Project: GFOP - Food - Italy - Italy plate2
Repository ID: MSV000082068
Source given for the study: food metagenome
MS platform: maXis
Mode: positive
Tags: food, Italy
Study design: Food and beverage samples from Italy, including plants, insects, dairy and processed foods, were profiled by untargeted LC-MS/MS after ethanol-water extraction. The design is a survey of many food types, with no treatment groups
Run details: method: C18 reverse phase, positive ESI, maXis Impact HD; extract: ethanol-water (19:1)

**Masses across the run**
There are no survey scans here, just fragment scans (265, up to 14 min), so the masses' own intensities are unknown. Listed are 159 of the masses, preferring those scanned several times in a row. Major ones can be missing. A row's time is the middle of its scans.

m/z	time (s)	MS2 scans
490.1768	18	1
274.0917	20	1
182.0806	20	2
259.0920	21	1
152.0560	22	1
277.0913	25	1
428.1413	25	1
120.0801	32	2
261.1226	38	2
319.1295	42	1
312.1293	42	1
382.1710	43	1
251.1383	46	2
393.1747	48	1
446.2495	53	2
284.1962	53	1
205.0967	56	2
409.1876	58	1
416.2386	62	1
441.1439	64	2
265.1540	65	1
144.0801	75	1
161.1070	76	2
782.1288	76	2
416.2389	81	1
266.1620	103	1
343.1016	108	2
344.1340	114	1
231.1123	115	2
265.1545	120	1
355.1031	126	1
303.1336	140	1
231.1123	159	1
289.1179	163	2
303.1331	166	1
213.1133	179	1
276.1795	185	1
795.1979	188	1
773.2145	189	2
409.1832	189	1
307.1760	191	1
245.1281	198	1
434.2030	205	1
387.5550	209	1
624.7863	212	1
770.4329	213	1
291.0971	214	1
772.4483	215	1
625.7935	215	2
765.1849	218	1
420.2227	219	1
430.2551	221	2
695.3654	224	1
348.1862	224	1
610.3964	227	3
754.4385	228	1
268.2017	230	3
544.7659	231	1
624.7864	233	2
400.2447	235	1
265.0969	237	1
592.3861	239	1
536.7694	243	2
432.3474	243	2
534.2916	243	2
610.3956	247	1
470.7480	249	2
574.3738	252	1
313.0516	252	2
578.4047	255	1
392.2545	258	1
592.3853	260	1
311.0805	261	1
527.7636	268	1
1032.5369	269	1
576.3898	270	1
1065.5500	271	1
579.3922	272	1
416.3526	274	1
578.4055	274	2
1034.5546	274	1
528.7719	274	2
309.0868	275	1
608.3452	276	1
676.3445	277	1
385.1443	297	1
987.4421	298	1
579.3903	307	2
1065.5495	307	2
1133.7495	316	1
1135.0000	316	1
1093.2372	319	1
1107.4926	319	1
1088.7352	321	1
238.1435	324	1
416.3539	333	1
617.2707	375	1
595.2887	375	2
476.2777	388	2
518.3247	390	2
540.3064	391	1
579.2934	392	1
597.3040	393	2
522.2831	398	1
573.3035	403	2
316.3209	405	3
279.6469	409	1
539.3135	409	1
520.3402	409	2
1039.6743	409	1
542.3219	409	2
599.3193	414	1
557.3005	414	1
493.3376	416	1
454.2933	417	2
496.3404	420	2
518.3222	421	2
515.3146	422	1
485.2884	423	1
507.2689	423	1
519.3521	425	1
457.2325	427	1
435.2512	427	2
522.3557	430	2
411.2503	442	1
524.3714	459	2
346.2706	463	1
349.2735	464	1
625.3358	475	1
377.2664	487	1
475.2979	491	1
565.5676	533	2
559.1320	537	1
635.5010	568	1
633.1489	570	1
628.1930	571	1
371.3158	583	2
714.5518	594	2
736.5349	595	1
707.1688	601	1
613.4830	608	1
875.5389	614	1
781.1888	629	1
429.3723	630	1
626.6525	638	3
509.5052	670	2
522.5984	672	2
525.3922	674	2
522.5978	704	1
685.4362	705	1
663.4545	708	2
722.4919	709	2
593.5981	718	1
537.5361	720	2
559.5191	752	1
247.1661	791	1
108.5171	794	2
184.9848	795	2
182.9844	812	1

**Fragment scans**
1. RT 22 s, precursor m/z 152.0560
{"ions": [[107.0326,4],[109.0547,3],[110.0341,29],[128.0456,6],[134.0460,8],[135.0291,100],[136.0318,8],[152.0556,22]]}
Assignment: Putatively guanine (C5H5N5O, [M+H]+): n1c(N)nc2nc[nH]c2c1O.
Peak assignments:
152.0556: precursor
135.0291: C5H3N4O+ loss of NH3
134.0460: C5H4N5+ loss of H2O
110.0341: C4H4N3O+ loss of CH2N2

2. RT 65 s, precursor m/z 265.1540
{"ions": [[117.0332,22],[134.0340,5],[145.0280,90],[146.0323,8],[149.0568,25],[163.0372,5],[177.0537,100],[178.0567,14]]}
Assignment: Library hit: Feruloylputrescine; C14H20N2O3; [M+H]+; COc1cc(C=CC(=O)NCCCCN)ccc1O.
Peak assignments:
177.0537: C10H9O3+ feruloyl acylium
145.0280: C9H5O2+
117.0332: C8H5O+

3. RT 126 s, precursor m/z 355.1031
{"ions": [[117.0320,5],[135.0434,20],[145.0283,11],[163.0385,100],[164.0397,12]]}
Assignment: Neutral formula C16H18O9 ([M+H]+); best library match Chlorogenic Acid, SMILES O=C(C=Cc1ccc(O)c(O)c1)OC1CC(O)(C(=O)O)CC(O)C1O. The spectrum does not separate it from Cryptochlorogenic acid (O=C(C=Cc1ccc(O)c(O)c1)OC1C(O)CC(O)(C(=O)O)CC1O).
Peak assignments:
163.0385: C9H7O3+
145.0283: C9H5O2+
135.0434: C8H7O2+
117.0320: C8H5O+

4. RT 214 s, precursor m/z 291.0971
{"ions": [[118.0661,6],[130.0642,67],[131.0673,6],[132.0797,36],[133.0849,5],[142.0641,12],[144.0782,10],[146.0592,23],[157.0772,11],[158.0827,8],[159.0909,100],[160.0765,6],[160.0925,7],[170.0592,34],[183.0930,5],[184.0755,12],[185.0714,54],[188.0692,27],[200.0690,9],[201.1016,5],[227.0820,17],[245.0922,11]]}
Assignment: [M+H]+ of C14H14N2O5; best candidate, uncertain: Malonyltryptophan, O=C(O)CC(=O)NC(Cc1c[nH]c2ccccc12)C(=O)O.
Peak assignments:
245.0922: C13H13N2O3+ loss of CH2O2
227.0820: C13H11N2O2+ loss of CH2O2 + H2O
201.1016: C12H13N2O+ loss of C2H2O4
200.0690: C12H10NO2+ loss of C2H5NO3
188.0692: C11H10NO2+
185.0714: C11H9N2O+
184.0755: C12H10NO+
170.0592: C11H8NO+
159.0909: C10H11N2+
146.0592: C9H8NO+
142.0641: C10H8N+
132.0797: C9H10N+
130.0642: C9H8N+
Chance of each structure for C14H14N2O5 [M+H]+:
Malonyltryptophan, O=C(O)CC(=O)NC(Cc1c[nH]c2ccccc12)C(=O)O: 66%
other: 34%

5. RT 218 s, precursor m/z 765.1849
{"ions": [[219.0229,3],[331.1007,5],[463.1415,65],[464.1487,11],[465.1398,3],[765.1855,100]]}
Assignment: quercetin 3-(2G-xylosylrutinoside), CC1OC(OCC2OC(Oc3c(-c4ccc(O)c(O)c4)oc4cc(O)cc(O)c4c3=O)C(OC3OCC(O)C(O)C3O)C(O)C2O)C(O)C(O)C1O or a close isomer (C32H38O20, [M+Na]+). Likely class: Flavonoids.
Chance of each structure for C32H38O20 [M+Na]+:
quercetin 3-(2G-xylosylrutinoside), CC1OC(OCC2OC(Oc3c(-c4ccc(O)c(O)c4)oc4cc(O)cc(O)c4c3=O)C(OC3OCC(O)C(O)C3O)C(O)C2O)C(O)C(O)C1O: 8%
CC1OC(OCC2OC(Oc3c(-c4ccc(O)c(O)c4)oc4cc(O)cc(O)c4c3=O)C(OC3OCC(O)(CO)C3O)C(O)C2O)C(O)C(O)C1O: 7%
Helicianeoide B, CC1OC(Oc2c(-c3ccc(O)c(O)c3)oc3cc(O)cc(O)c3c2=O)C(OC2OC(COC3OCC(O)C(O)C3O)C(O)C(O)C2O)C(O)C1O: 4%
CC1OC(OCC2OC(Oc3c(-c4ccc(O)c(O)c4)oc4cc(O)cc(O)c4c3=O)C(O)C(OC3OCC(O)C(O)C3O)C2O)C(O)C(O)C1O: 3%
other: 78%

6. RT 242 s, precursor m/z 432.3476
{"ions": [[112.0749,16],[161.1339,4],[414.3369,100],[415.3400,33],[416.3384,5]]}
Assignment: Tentatively CC1CNC2C(C)C3C(CC4C5CCC6CC(O)CCC6(C)C5CCC43C)OC2(O)C1 or a related isomer (C27H45NO3, [M+H]+).
Peak assignments:
414.3369: C27H44NO2+ loss of H2O
112.0749: C6H10NO+
Chance of each structure for C27H45NO3 [M+H]+:
CC1CNC2C(C)C3C(CC4C5CCC6CC(O)CCC6(C)C5CCC43C)OC2(O)C1: 35%
CC1CNC2(CC1O)OC1CC3C4CCC5CC(O)CCC5(C)C4CCC3(C)C1C2C: 6%
Peimine, CC1CCC2N(C1)CC1C3CC4C(CC(O)C5CC(O)CCC54C)C3CCC1C2(C)O: 3%
other: 56%

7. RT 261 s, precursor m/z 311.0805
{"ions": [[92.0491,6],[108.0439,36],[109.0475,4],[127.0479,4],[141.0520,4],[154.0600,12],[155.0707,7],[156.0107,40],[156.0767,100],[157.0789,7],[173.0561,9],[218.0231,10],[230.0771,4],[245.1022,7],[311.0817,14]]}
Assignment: [M+H]+ of C12H14N4O4S, probably Sulfadimethoxine, COc1cc(NS(=O)(=O)c2ccc(N)cc2)nc(OC)n1.
Peak assignments:
311.0817: precursor
245.1022: C12H13N4O2+ loss of H2O2S
218.0231: C6H8N3O4S+ loss of C6H7N
173.0561: C6H9N2O4+
156.0767: C6H10N3O2+
156.0107: C6H6NO2S+
155.0707: C8H11O3+
154.0600: C6H8N3O2+
108.0439: C6H6NO+
92.0491: C6H6N+
Chance of each structure for C12H14N4O4S [M+H]+:
Sulfadimethoxine, COc1cc(NS(=O)(=O)c2ccc(N)cc2)nc(OC)n1: 79%
sulphamoprine, COc1cc(OC)nc(NS(=O)(=O)c2ccc(N)cc2)n1: 9%
Sulfadoxine, COc1ncnc(NS(=O)(=O)c2ccc(N)cc2)c1OC: 5%
other: 7%

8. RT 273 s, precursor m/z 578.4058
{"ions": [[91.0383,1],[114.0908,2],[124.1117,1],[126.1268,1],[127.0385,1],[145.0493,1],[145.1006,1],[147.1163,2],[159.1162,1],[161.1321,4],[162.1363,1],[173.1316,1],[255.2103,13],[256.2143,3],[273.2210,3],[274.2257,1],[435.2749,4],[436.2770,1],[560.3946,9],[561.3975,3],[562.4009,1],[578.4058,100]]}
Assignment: [M+H]+ of C33H55NO7; probably CC1CCC2(NC1)OC1CC3C4CCC5CC(OC6OC(CO)C(O)C(O)C6O)CCC5(C)C4CCC3(C)C1C2C or a near isomer.
Peak assignments:
578.4058: precursor
560.3946: C33H54NO6+ loss of H2O
435.2749: C25H39O6+
273.2210: C19H29O+
255.2103: C19H27+
173.1316: C13H17+
161.1321: C12H17+
159.1162: C12H15+
147.1163: C11H15+
145.1006: C11H13+
145.0493: C6H9O4+
127.0385: C6H7O3+
126.1268: C8H16N+
124.1117: C8H14N+
114.0908: C6H12NO+
91.0383: C3H7O3+

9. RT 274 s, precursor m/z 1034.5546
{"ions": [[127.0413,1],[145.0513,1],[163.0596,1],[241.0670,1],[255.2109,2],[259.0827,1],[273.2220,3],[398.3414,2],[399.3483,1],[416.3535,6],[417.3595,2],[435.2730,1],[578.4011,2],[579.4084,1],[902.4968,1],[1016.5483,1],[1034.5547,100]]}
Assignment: Tentative: Tomatine (C50H83NO21, [M+H]+), C12CC3C4CCC5CC(OC6OC(CO)C(OC7OC(CO)C(O)C(OC8OCC(O)C(O)C8O)C7OC7OC(CO)C(O)C(O)C7O)C(O)C6O)CCC5(C)C4CCC3(C)C1C(C)C1(CCC(C)CN1)O2, or a close isomer.
Peak assignments:
1034.5547: precursor
435.2730: C25H39O6+
416.3535: C27H46NO2+
398.3414: C27H44NO+
273.2220: C19H29O+
255.2109: C19H27+
163.0596: C6H11O5+
145.0513: C9H7NO+•
127.0413: C9H5N+•

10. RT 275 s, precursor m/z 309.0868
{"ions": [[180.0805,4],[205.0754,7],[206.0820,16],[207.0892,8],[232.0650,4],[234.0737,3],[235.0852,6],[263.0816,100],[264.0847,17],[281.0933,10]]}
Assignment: [M+H]+ of C17H12N2O4, probably Flazin, O=C(O)c1cc2c([nH]c3ccccc32)c(-c2ccc(CO)o2)n1.
Peak assignments:
263.0816: C16H11N2O2+ loss of CH2O2
235.0852: C15H11N2O+ loss of C2H2O3
206.0820: C14H10N2+•
205.0754: C14H9N2+
Chance of each structure for C17H12N2O4 [M+H]+:
Flazin, O=C(O)c1cc2c([nH]c3ccccc32)c(-c2ccc(CO)o2)n1: 81%
other: 19%

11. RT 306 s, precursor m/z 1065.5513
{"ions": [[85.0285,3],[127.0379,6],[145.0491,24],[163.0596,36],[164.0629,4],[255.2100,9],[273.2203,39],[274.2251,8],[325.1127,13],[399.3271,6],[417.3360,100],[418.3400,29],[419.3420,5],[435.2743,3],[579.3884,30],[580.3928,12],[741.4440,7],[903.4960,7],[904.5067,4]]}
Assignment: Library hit: Tomatoside A; C51H86O24; [M+H-H2O]+; CC(CCC1(O)OC2CC3C4CCC5CC(OC6OC(CO)C(OC7OC(CO)C(O)C(O)C7OC7OC(CO)C(O)C(O)C7O)C(O)C6O)CCC5(C)C4CCC3(C)C2C1C)COC1OC(CO)C(O)C(O)C1O. No standard was run, so an isomer is possible.
Peak assignments:
741.4440: C39H65O13+
435.2743: C25H39O6+
417.3360: C27H45O3+
325.1127: C12H21O10+
273.2203: C19H29O+
163.0596: C6H11O5+
145.0491: C6H9O4+

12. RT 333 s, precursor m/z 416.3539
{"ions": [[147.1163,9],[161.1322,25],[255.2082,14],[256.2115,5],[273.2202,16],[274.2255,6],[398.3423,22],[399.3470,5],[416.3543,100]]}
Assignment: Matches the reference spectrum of Tomatidine. Formula C27H45NO2, ion [M+H]+, structure CC1CCC2(NC1)OC1CC3C4CCC5CC(O)CCC5(C)C4CCC3(C)C1C2C.
Peak assignments:
416.3543: precursor
398.3423: C27H44NO+ loss of H2O
273.2202: C19H29O+
255.2082: C19H27+
161.1322: C12H17+

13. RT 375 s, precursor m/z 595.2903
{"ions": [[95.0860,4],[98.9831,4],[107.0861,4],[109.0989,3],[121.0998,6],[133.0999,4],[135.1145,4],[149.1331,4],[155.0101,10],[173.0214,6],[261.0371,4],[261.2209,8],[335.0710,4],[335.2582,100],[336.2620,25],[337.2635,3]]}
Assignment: Probably LPI 18:3, C27H47O12P, as [M+H]+.
Peak assignments:
335.2582: C21H35O3+
335.0710: C9H20O11P+
261.2209: C18H29O+
155.0101: C3H8O5P+
121.0998: C9H13+
107.0861: C8H11+

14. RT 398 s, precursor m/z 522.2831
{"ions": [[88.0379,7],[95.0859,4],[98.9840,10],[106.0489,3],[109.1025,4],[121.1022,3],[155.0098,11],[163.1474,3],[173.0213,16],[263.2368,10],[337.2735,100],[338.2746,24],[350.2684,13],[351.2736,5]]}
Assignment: Probably LPS 18:2, C24H44NO9P, as [M+H]+.
Peak assignments:
350.2684: C21H36NO3+
337.2735: C21H37O3+
263.2368: C18H31O+
173.0213: C3H10O6P+
155.0098: C3H8O5P+
98.9840: H4O4P+
88.0379: C3H6NO2+

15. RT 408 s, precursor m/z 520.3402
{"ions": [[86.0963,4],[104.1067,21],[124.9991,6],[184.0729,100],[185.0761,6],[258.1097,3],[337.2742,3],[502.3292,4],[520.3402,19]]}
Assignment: Lipid: LPC 18:2 (C26H50NO7P, [M+H]+).
Peak assignments:
520.3402: precursor
502.3292: C26H49NO6P+ loss of H2O
184.0729: C5H15NO4P+
124.9991: C2H6O4P+
104.1067: C5H14NO+

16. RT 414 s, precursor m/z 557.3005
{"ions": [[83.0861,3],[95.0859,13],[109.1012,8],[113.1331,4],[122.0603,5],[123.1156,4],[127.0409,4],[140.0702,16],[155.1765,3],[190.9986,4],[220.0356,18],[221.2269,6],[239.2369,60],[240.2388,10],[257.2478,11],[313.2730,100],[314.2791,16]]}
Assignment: A weak lead: SQMG 16:0, C25H48O11S, [M+H]+.
Peak assignments:
313.2730: C19H37O3+
257.2478: C16H33O2+
239.2369: C16H31O+
221.2269: C16H29+
220.0356: C11H8O5+•
123.1156: C9H15+
109.1012: C8H13+
95.0859: C7H11+

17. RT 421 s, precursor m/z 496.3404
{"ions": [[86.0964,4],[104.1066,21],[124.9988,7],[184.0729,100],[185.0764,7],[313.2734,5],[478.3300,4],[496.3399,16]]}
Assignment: [M+H]+ of LPC 16:0, C24H50NO7P (rule-based lipid annotation).
Peak assignments:
496.3399: precursor
313.2734: C19H37O3+
184.0729: C5H15NO4P+
124.9988: C2H6O4P+
104.1066: C5H14NO+

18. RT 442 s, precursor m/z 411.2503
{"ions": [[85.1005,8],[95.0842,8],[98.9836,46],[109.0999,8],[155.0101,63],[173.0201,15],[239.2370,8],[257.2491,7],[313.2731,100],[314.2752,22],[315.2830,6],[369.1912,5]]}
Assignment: Probably LPA 16:0, C19H39O7P, as [M+H]+.
Peak assignments:
313.2731: C19H37O3+ loss of H3PO4
239.2370: C16H31O+
173.0201: C3H10O6P+
155.0101: C3H8O5P+
109.0999: C8H13+
98.9836: H4O4P+
95.0842: C7H11+
85.1005: C6H13+

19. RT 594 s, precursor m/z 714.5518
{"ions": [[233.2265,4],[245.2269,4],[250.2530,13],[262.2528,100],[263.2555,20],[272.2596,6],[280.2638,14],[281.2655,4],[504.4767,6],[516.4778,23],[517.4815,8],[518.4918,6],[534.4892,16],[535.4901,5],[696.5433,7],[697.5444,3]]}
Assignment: A weak lead: HexCer 34:2;O3, C40H75NO9, [M+H]+.
Peak assignments:
696.5433: C40H74NO8+ loss of H2O
534.4892: C34H64NO3+
518.4918: C34H64NO2+
516.4778: C34H62NO2+
504.4767: C33H62NO2+
280.2638: C18H34NO+
262.2528: C18H32N+
250.2530: C17H32N+
233.2265: C17H29+

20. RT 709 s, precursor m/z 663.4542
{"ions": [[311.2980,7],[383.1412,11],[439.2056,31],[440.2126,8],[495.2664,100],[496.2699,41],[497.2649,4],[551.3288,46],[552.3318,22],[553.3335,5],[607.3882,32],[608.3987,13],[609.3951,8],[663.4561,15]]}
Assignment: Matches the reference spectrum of Tris(2,4-di-tert-butylphenyl)phosphate. Formula C42H63O4P, ion [M+H]+, structure c1cc(OP(=O)(Oc2ccc(C(C)(C)C)cc2C(C)(C)C)Oc2ccc(C(C)(C)C)cc2C(C)(C)C)c(C(C)(C)C)cc1C(C)(C)C.
Peak assignments:
663.4561: precursor
608.3987: C38H57O4P+•
607.3882: C38H56O4P+ loss of C4H8
551.3288: C34H48O4P+
495.2664: C30H40O4P+
383.1412: C22H24O4P+

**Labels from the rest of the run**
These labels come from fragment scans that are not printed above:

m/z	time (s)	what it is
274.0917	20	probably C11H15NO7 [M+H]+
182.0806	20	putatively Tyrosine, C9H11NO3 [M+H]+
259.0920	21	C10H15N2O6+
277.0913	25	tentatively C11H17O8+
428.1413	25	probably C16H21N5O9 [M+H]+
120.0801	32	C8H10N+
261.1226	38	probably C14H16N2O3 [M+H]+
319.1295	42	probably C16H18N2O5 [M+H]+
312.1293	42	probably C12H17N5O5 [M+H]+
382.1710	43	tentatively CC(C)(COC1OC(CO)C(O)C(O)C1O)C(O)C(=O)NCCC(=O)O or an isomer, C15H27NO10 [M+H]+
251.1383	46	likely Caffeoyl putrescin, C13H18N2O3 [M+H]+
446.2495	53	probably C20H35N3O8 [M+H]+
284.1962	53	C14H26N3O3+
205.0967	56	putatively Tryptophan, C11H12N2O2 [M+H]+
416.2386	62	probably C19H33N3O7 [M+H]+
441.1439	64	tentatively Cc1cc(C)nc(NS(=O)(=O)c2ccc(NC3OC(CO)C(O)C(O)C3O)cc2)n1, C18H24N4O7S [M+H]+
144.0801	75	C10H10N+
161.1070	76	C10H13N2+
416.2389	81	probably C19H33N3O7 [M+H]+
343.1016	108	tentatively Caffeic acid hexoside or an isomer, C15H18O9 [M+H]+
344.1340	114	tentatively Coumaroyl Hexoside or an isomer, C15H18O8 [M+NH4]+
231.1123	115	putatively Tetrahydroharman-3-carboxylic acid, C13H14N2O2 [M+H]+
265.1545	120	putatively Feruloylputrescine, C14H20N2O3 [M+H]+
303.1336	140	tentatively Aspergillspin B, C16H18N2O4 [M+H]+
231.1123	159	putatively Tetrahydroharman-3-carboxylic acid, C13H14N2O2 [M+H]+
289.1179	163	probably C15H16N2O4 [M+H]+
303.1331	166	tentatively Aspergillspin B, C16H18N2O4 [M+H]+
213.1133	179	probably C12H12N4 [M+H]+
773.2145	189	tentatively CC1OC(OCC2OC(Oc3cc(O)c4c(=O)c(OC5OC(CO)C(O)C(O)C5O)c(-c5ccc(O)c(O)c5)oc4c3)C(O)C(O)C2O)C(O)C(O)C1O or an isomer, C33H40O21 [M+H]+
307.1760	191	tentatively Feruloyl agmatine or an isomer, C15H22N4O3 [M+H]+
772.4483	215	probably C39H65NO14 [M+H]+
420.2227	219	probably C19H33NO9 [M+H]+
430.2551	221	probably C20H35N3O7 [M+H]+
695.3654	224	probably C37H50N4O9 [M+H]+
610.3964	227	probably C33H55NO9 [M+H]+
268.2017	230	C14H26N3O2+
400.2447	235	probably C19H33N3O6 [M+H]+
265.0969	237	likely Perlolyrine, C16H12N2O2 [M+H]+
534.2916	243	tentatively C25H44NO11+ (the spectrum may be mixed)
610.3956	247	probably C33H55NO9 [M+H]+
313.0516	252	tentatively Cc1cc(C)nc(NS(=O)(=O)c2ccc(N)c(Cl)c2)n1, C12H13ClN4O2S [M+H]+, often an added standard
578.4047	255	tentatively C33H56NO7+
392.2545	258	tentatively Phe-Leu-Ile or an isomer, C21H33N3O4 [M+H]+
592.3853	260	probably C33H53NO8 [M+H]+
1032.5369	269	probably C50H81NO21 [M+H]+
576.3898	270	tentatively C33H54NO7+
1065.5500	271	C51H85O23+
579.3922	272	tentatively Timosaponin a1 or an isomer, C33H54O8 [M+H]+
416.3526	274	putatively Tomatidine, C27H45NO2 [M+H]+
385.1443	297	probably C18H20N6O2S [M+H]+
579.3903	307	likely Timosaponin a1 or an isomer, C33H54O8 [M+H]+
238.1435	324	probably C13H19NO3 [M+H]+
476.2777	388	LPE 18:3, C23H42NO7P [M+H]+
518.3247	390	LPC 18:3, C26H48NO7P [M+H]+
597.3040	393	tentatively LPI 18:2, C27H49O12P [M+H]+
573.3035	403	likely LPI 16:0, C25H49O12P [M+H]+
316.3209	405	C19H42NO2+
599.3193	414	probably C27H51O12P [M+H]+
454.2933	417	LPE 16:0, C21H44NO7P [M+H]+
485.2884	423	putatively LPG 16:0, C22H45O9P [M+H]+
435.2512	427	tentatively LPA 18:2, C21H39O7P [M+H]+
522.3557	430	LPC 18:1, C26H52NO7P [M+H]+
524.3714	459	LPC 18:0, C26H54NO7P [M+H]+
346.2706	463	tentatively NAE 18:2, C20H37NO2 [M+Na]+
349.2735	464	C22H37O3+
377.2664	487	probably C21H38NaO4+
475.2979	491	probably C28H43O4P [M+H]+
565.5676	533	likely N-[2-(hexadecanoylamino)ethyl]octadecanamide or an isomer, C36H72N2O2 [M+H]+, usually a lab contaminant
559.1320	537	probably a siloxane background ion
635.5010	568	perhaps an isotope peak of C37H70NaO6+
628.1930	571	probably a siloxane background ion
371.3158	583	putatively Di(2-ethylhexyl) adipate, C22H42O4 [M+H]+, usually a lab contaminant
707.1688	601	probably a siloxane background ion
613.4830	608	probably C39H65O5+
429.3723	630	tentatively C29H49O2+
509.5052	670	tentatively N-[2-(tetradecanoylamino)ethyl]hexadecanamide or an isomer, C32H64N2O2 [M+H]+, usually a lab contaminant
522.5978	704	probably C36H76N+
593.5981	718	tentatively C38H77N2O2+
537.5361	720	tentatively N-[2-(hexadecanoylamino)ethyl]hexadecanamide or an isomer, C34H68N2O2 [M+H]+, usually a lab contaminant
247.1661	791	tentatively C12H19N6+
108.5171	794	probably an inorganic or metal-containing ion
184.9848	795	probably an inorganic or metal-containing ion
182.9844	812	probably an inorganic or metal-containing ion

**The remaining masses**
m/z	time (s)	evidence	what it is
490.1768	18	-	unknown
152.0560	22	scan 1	putatively guanine, C5H5N5O [M+H]+
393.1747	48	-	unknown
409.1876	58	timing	probably [2M+H]+ of the molecule that gives 205.0967 (putatively Tryptophan)
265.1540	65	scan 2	putatively Feruloylputrescine, C14H20N2O3 [M+H]+
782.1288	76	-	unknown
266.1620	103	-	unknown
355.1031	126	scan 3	putatively Chlorogenic Acid or an isomer, C16H18O9 [M+H]+
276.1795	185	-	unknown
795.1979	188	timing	probably [M+Na]+ of the molecule that gives 773.2145 (C33H40O21)
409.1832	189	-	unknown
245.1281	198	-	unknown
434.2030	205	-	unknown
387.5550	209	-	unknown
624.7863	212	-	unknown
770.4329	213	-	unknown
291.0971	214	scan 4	tentatively Malonyltryptophan, C14H14N2O5 [M+H]+
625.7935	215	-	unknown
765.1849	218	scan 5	quercetin 3-(2G-xylosylrutinoside) or an isomer, C32H38O20 [M+Na]+
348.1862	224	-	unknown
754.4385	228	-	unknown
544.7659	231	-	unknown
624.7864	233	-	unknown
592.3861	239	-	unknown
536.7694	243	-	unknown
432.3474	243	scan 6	tentatively CC1CNC2C(C)C3C(CC4C5CCC6CC(O)CCC6(C)C5CCC43C)OC2(O)C1 or an isomer, C27H45NO3 [M+H]+
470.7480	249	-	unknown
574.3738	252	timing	probably [M+H-2H2O]+ of the molecule that gives 610.3956 (C33H55NO9)
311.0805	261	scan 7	likely Sulfadimethoxine, C12H14N4O4S [M+H]+, often an added standard
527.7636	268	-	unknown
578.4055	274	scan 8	likely CC1CCC2(NC1)OC1CC3C4CCC5CC(OC6OC(CO)C(O)C(O)C6O)CCC5(C)C4CCC3(C)C1C2C or an isomer, C33H55NO7 [M+H]+
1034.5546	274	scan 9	tentatively Tomatine or an isomer, C50H83NO21 [M+H]+
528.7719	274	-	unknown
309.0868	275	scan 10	likely Flazin, C17H12N2O4 [M+H]+
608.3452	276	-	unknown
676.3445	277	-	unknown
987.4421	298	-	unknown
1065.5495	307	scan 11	putatively Tomatoside A or an isomer, C51H86O24 [M+H-H2O]+
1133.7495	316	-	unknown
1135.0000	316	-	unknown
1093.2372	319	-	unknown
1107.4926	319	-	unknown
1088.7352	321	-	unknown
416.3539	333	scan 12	putatively Tomatidine, C27H45NO2 [M+H]+
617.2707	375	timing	probably [M+Na]+ of the molecule that gives 595.2887 (likely LPI 18:3)
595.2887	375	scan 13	likely LPI 18:3, C27H47O12P [M+H]+
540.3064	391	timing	probably [M+Na]+ of the molecule that gives 518.3247 (LPC 18:3)
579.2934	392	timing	probably [M+H-H2O]+ of the molecule that gives 597.3040 (tentatively LPI 18:2)
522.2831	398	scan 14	likely LPS 18:2, C24H44NO9P [M+H]+
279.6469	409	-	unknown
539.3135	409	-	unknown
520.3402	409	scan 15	LPC 18:2, C26H50NO7P [M+H]+
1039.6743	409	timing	probably [2M+H]+ of the molecule that gives 520.3402 (LPC 18:2)
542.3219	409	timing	probably [M+Na]+ of the molecule that gives 520.3402 (LPC 18:2)
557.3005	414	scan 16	tentatively SQMG 16:0, C25H48O11S [M+H]+
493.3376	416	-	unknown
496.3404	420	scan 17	LPC 16:0, C24H50NO7P [M+H]+
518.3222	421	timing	probably [M+Na]+ of the molecule that gives 496.3404 (LPC 16:0)
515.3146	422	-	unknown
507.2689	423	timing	probably [M+Na]+ of the molecule that gives 485.2884 (putatively LPG 16:0)
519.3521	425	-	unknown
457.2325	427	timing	probably [M+Na]+ of the molecule that gives 435.2512 (tentatively LPA 18:2)
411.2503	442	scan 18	likely LPA 16:0, C19H39O7P [M+H]+
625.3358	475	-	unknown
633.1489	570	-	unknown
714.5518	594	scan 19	tentatively HexCer 34:2;O3, C40H75NO9 [M+H]+
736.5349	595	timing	probably [M+Na]+ of the molecule that gives 714.5518 (tentatively HexCer 34:2;O3)
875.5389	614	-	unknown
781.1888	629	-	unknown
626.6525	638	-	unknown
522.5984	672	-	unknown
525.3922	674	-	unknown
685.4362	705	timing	probably [M+Na]+ of the molecule that gives 663.4545 (putatively Tris(2,4-di-tert-butylphenyl)phosphate), usually a lab contaminant
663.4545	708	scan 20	putatively Tris(2,4-di-tert-butylphenyl)phosphate, C42H63O4P [M+H]+, usually a lab contaminant
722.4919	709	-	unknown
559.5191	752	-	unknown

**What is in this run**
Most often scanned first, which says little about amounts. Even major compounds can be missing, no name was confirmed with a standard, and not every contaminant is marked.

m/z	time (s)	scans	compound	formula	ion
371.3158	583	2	putatively Di(2-ethylhexyl) adipate, usually a lab contaminant	C22H42O4	[M+H]+
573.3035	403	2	likely LPI 16:0	C25H49O12P	[M+H]+
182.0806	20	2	putatively Tyrosine	C9H11NO3	[M+H]+
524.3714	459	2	LPC 18:0	C26H54NO7P	[M+H]+
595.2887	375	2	likely LPI 18:3	C27H47O12P	[M+H]+
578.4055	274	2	likely CC1CCC2(NC1)OC1CC3C4CCC5CC(OC6OC(CO)C(O)C(O)C6O)CCC5(C)C4CCC3(C)C1C2C or an isomer	C33H55NO7	[M+H]+
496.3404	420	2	LPC 16:0	C24H50NO7P	[M+H]+
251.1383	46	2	likely Caffeoyl putrescin	C13H18N2O3	[M+H]+
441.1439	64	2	tentatively Cc1cc(C)nc(NS(=O)(=O)c2ccc(NC3OC(CO)C(O)C(O)C3O)cc2)n1	C18H24N4O7S	[M+H]+
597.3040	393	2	tentatively LPI 18:2	C27H49O12P	[M+H]+
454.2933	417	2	LPE 16:0	C21H44NO7P	[M+H]+
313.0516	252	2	tentatively Cc1cc(C)nc(NS(=O)(=O)c2ccc(N)c(Cl)c2)n1, often an added standard	C12H13ClN4O2S	[M+H]+
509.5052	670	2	tentatively N-[2-(tetradecanoylamino)ethyl]hexadecanamide or an isomer, usually a lab contaminant	C32H64N2O2	[M+H]+
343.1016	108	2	tentatively Caffeic acid hexoside or an isomer	C15H18O9	[M+H]+
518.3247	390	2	LPC 18:3	C26H48NO7P	[M+H]+
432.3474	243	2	tentatively CC1CNC2C(C)C3C(CC4C5CCC6CC(O)CCC6(C)C5CCC43C)OC2(O)C1 or an isomer	C27H45NO3	[M+H]+
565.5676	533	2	likely N-[2-(hexadecanoylamino)ethyl]octadecanamide or an isomer, usually a lab contaminant	C36H72N2O2	[M+H]+
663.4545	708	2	putatively Tris(2,4-di-tert-butylphenyl)phosphate, usually a lab contaminant	C42H63O4P	[M+H]+
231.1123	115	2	putatively Tetrahydroharman-3-carboxylic acid	C13H14N2O2	[M+H]+
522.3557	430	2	LPC 18:1	C26H52NO7P	[M+H]+
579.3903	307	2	likely Timosaponin a1 or an isomer	C33H54O8	[M+H]+
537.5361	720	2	tentatively N-[2-(hexadecanoylamino)ethyl]hexadecanamide or an isomer, usually a lab contaminant	C34H68N2O2	[M+H]+
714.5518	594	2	tentatively HexCer 34:2;O3	C40H75NO9	[M+H]+
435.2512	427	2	tentatively LPA 18:2	C21H39O7P	[M+H]+
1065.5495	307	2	putatively Tomatoside A or an isomer	C51H86O24	[M+H-H2O]+
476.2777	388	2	LPE 18:3	C23H42NO7P	[M+H]+
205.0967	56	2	putatively Tryptophan	C11H12N2O2	[M+H]+
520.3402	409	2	LPC 18:2	C26H50NO7P	[M+H]+
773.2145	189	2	tentatively CC1OC(OCC2OC(Oc3cc(O)c4c(=O)c(OC5OC(CO)C(O)C(O)C5O)c(-c5ccc(O)c(O)c5)oc4c3)C(O)C(O)C2O)C(O)C(O)C1O or an isomer	C33H40O21	[M+H]+
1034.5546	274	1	tentatively Tomatine or an isomer	C50H83NO21	[M+H]+
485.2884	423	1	putatively LPG 16:0	C22H45O9P	[M+H]+
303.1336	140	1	tentatively Aspergillspin B	C16H18N2O4	[M+H]+
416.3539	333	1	putatively Tomatidine	C27H45NO2	[M+H]+
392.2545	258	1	tentatively Phe-Leu-Ile or an isomer	C21H33N3O4	[M+H]+
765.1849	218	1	quercetin 3-(2G-xylosylrutinoside) or an isomer	C32H38O20	[M+Na]+
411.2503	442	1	likely LPA 16:0	C19H39O7P	[M+H]+
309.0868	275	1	likely Flazin	C17H12N2O4	[M+H]+
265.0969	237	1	likely Perlolyrine	C16H12N2O2	[M+H]+
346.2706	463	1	tentatively NAE 18:2	C20H37NO2	[M+Na]+
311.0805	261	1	likely Sulfadimethoxine, often an added standard	C12H14N4O4S	[M+H]+
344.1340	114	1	tentatively Coumaroyl Hexoside or an isomer	C15H18O8	[M+NH4]+
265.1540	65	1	putatively Feruloylputrescine	C14H20N2O3	[M+H]+
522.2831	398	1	likely LPS 18:2	C24H44NO9P	[M+H]+
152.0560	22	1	putatively guanine	C5H5N5O	[M+H]+
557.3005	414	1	tentatively SQMG 16:0	C25H48O11S	[M+H]+
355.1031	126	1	putatively Chlorogenic Acid or an isomer	C16H18O9	[M+H]+
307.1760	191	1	tentatively Feruloyl agmatine or an isomer	C15H22N4O3	[M+H]+
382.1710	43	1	tentatively CC(C)(COC1OC(CO)C(O)C(O)C1O)C(O)C(=O)NCCC(=O)O or an isomer	C15H27NO10	[M+H]+
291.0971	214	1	tentatively Malonyltryptophan	C14H14N2O5	[M+H]+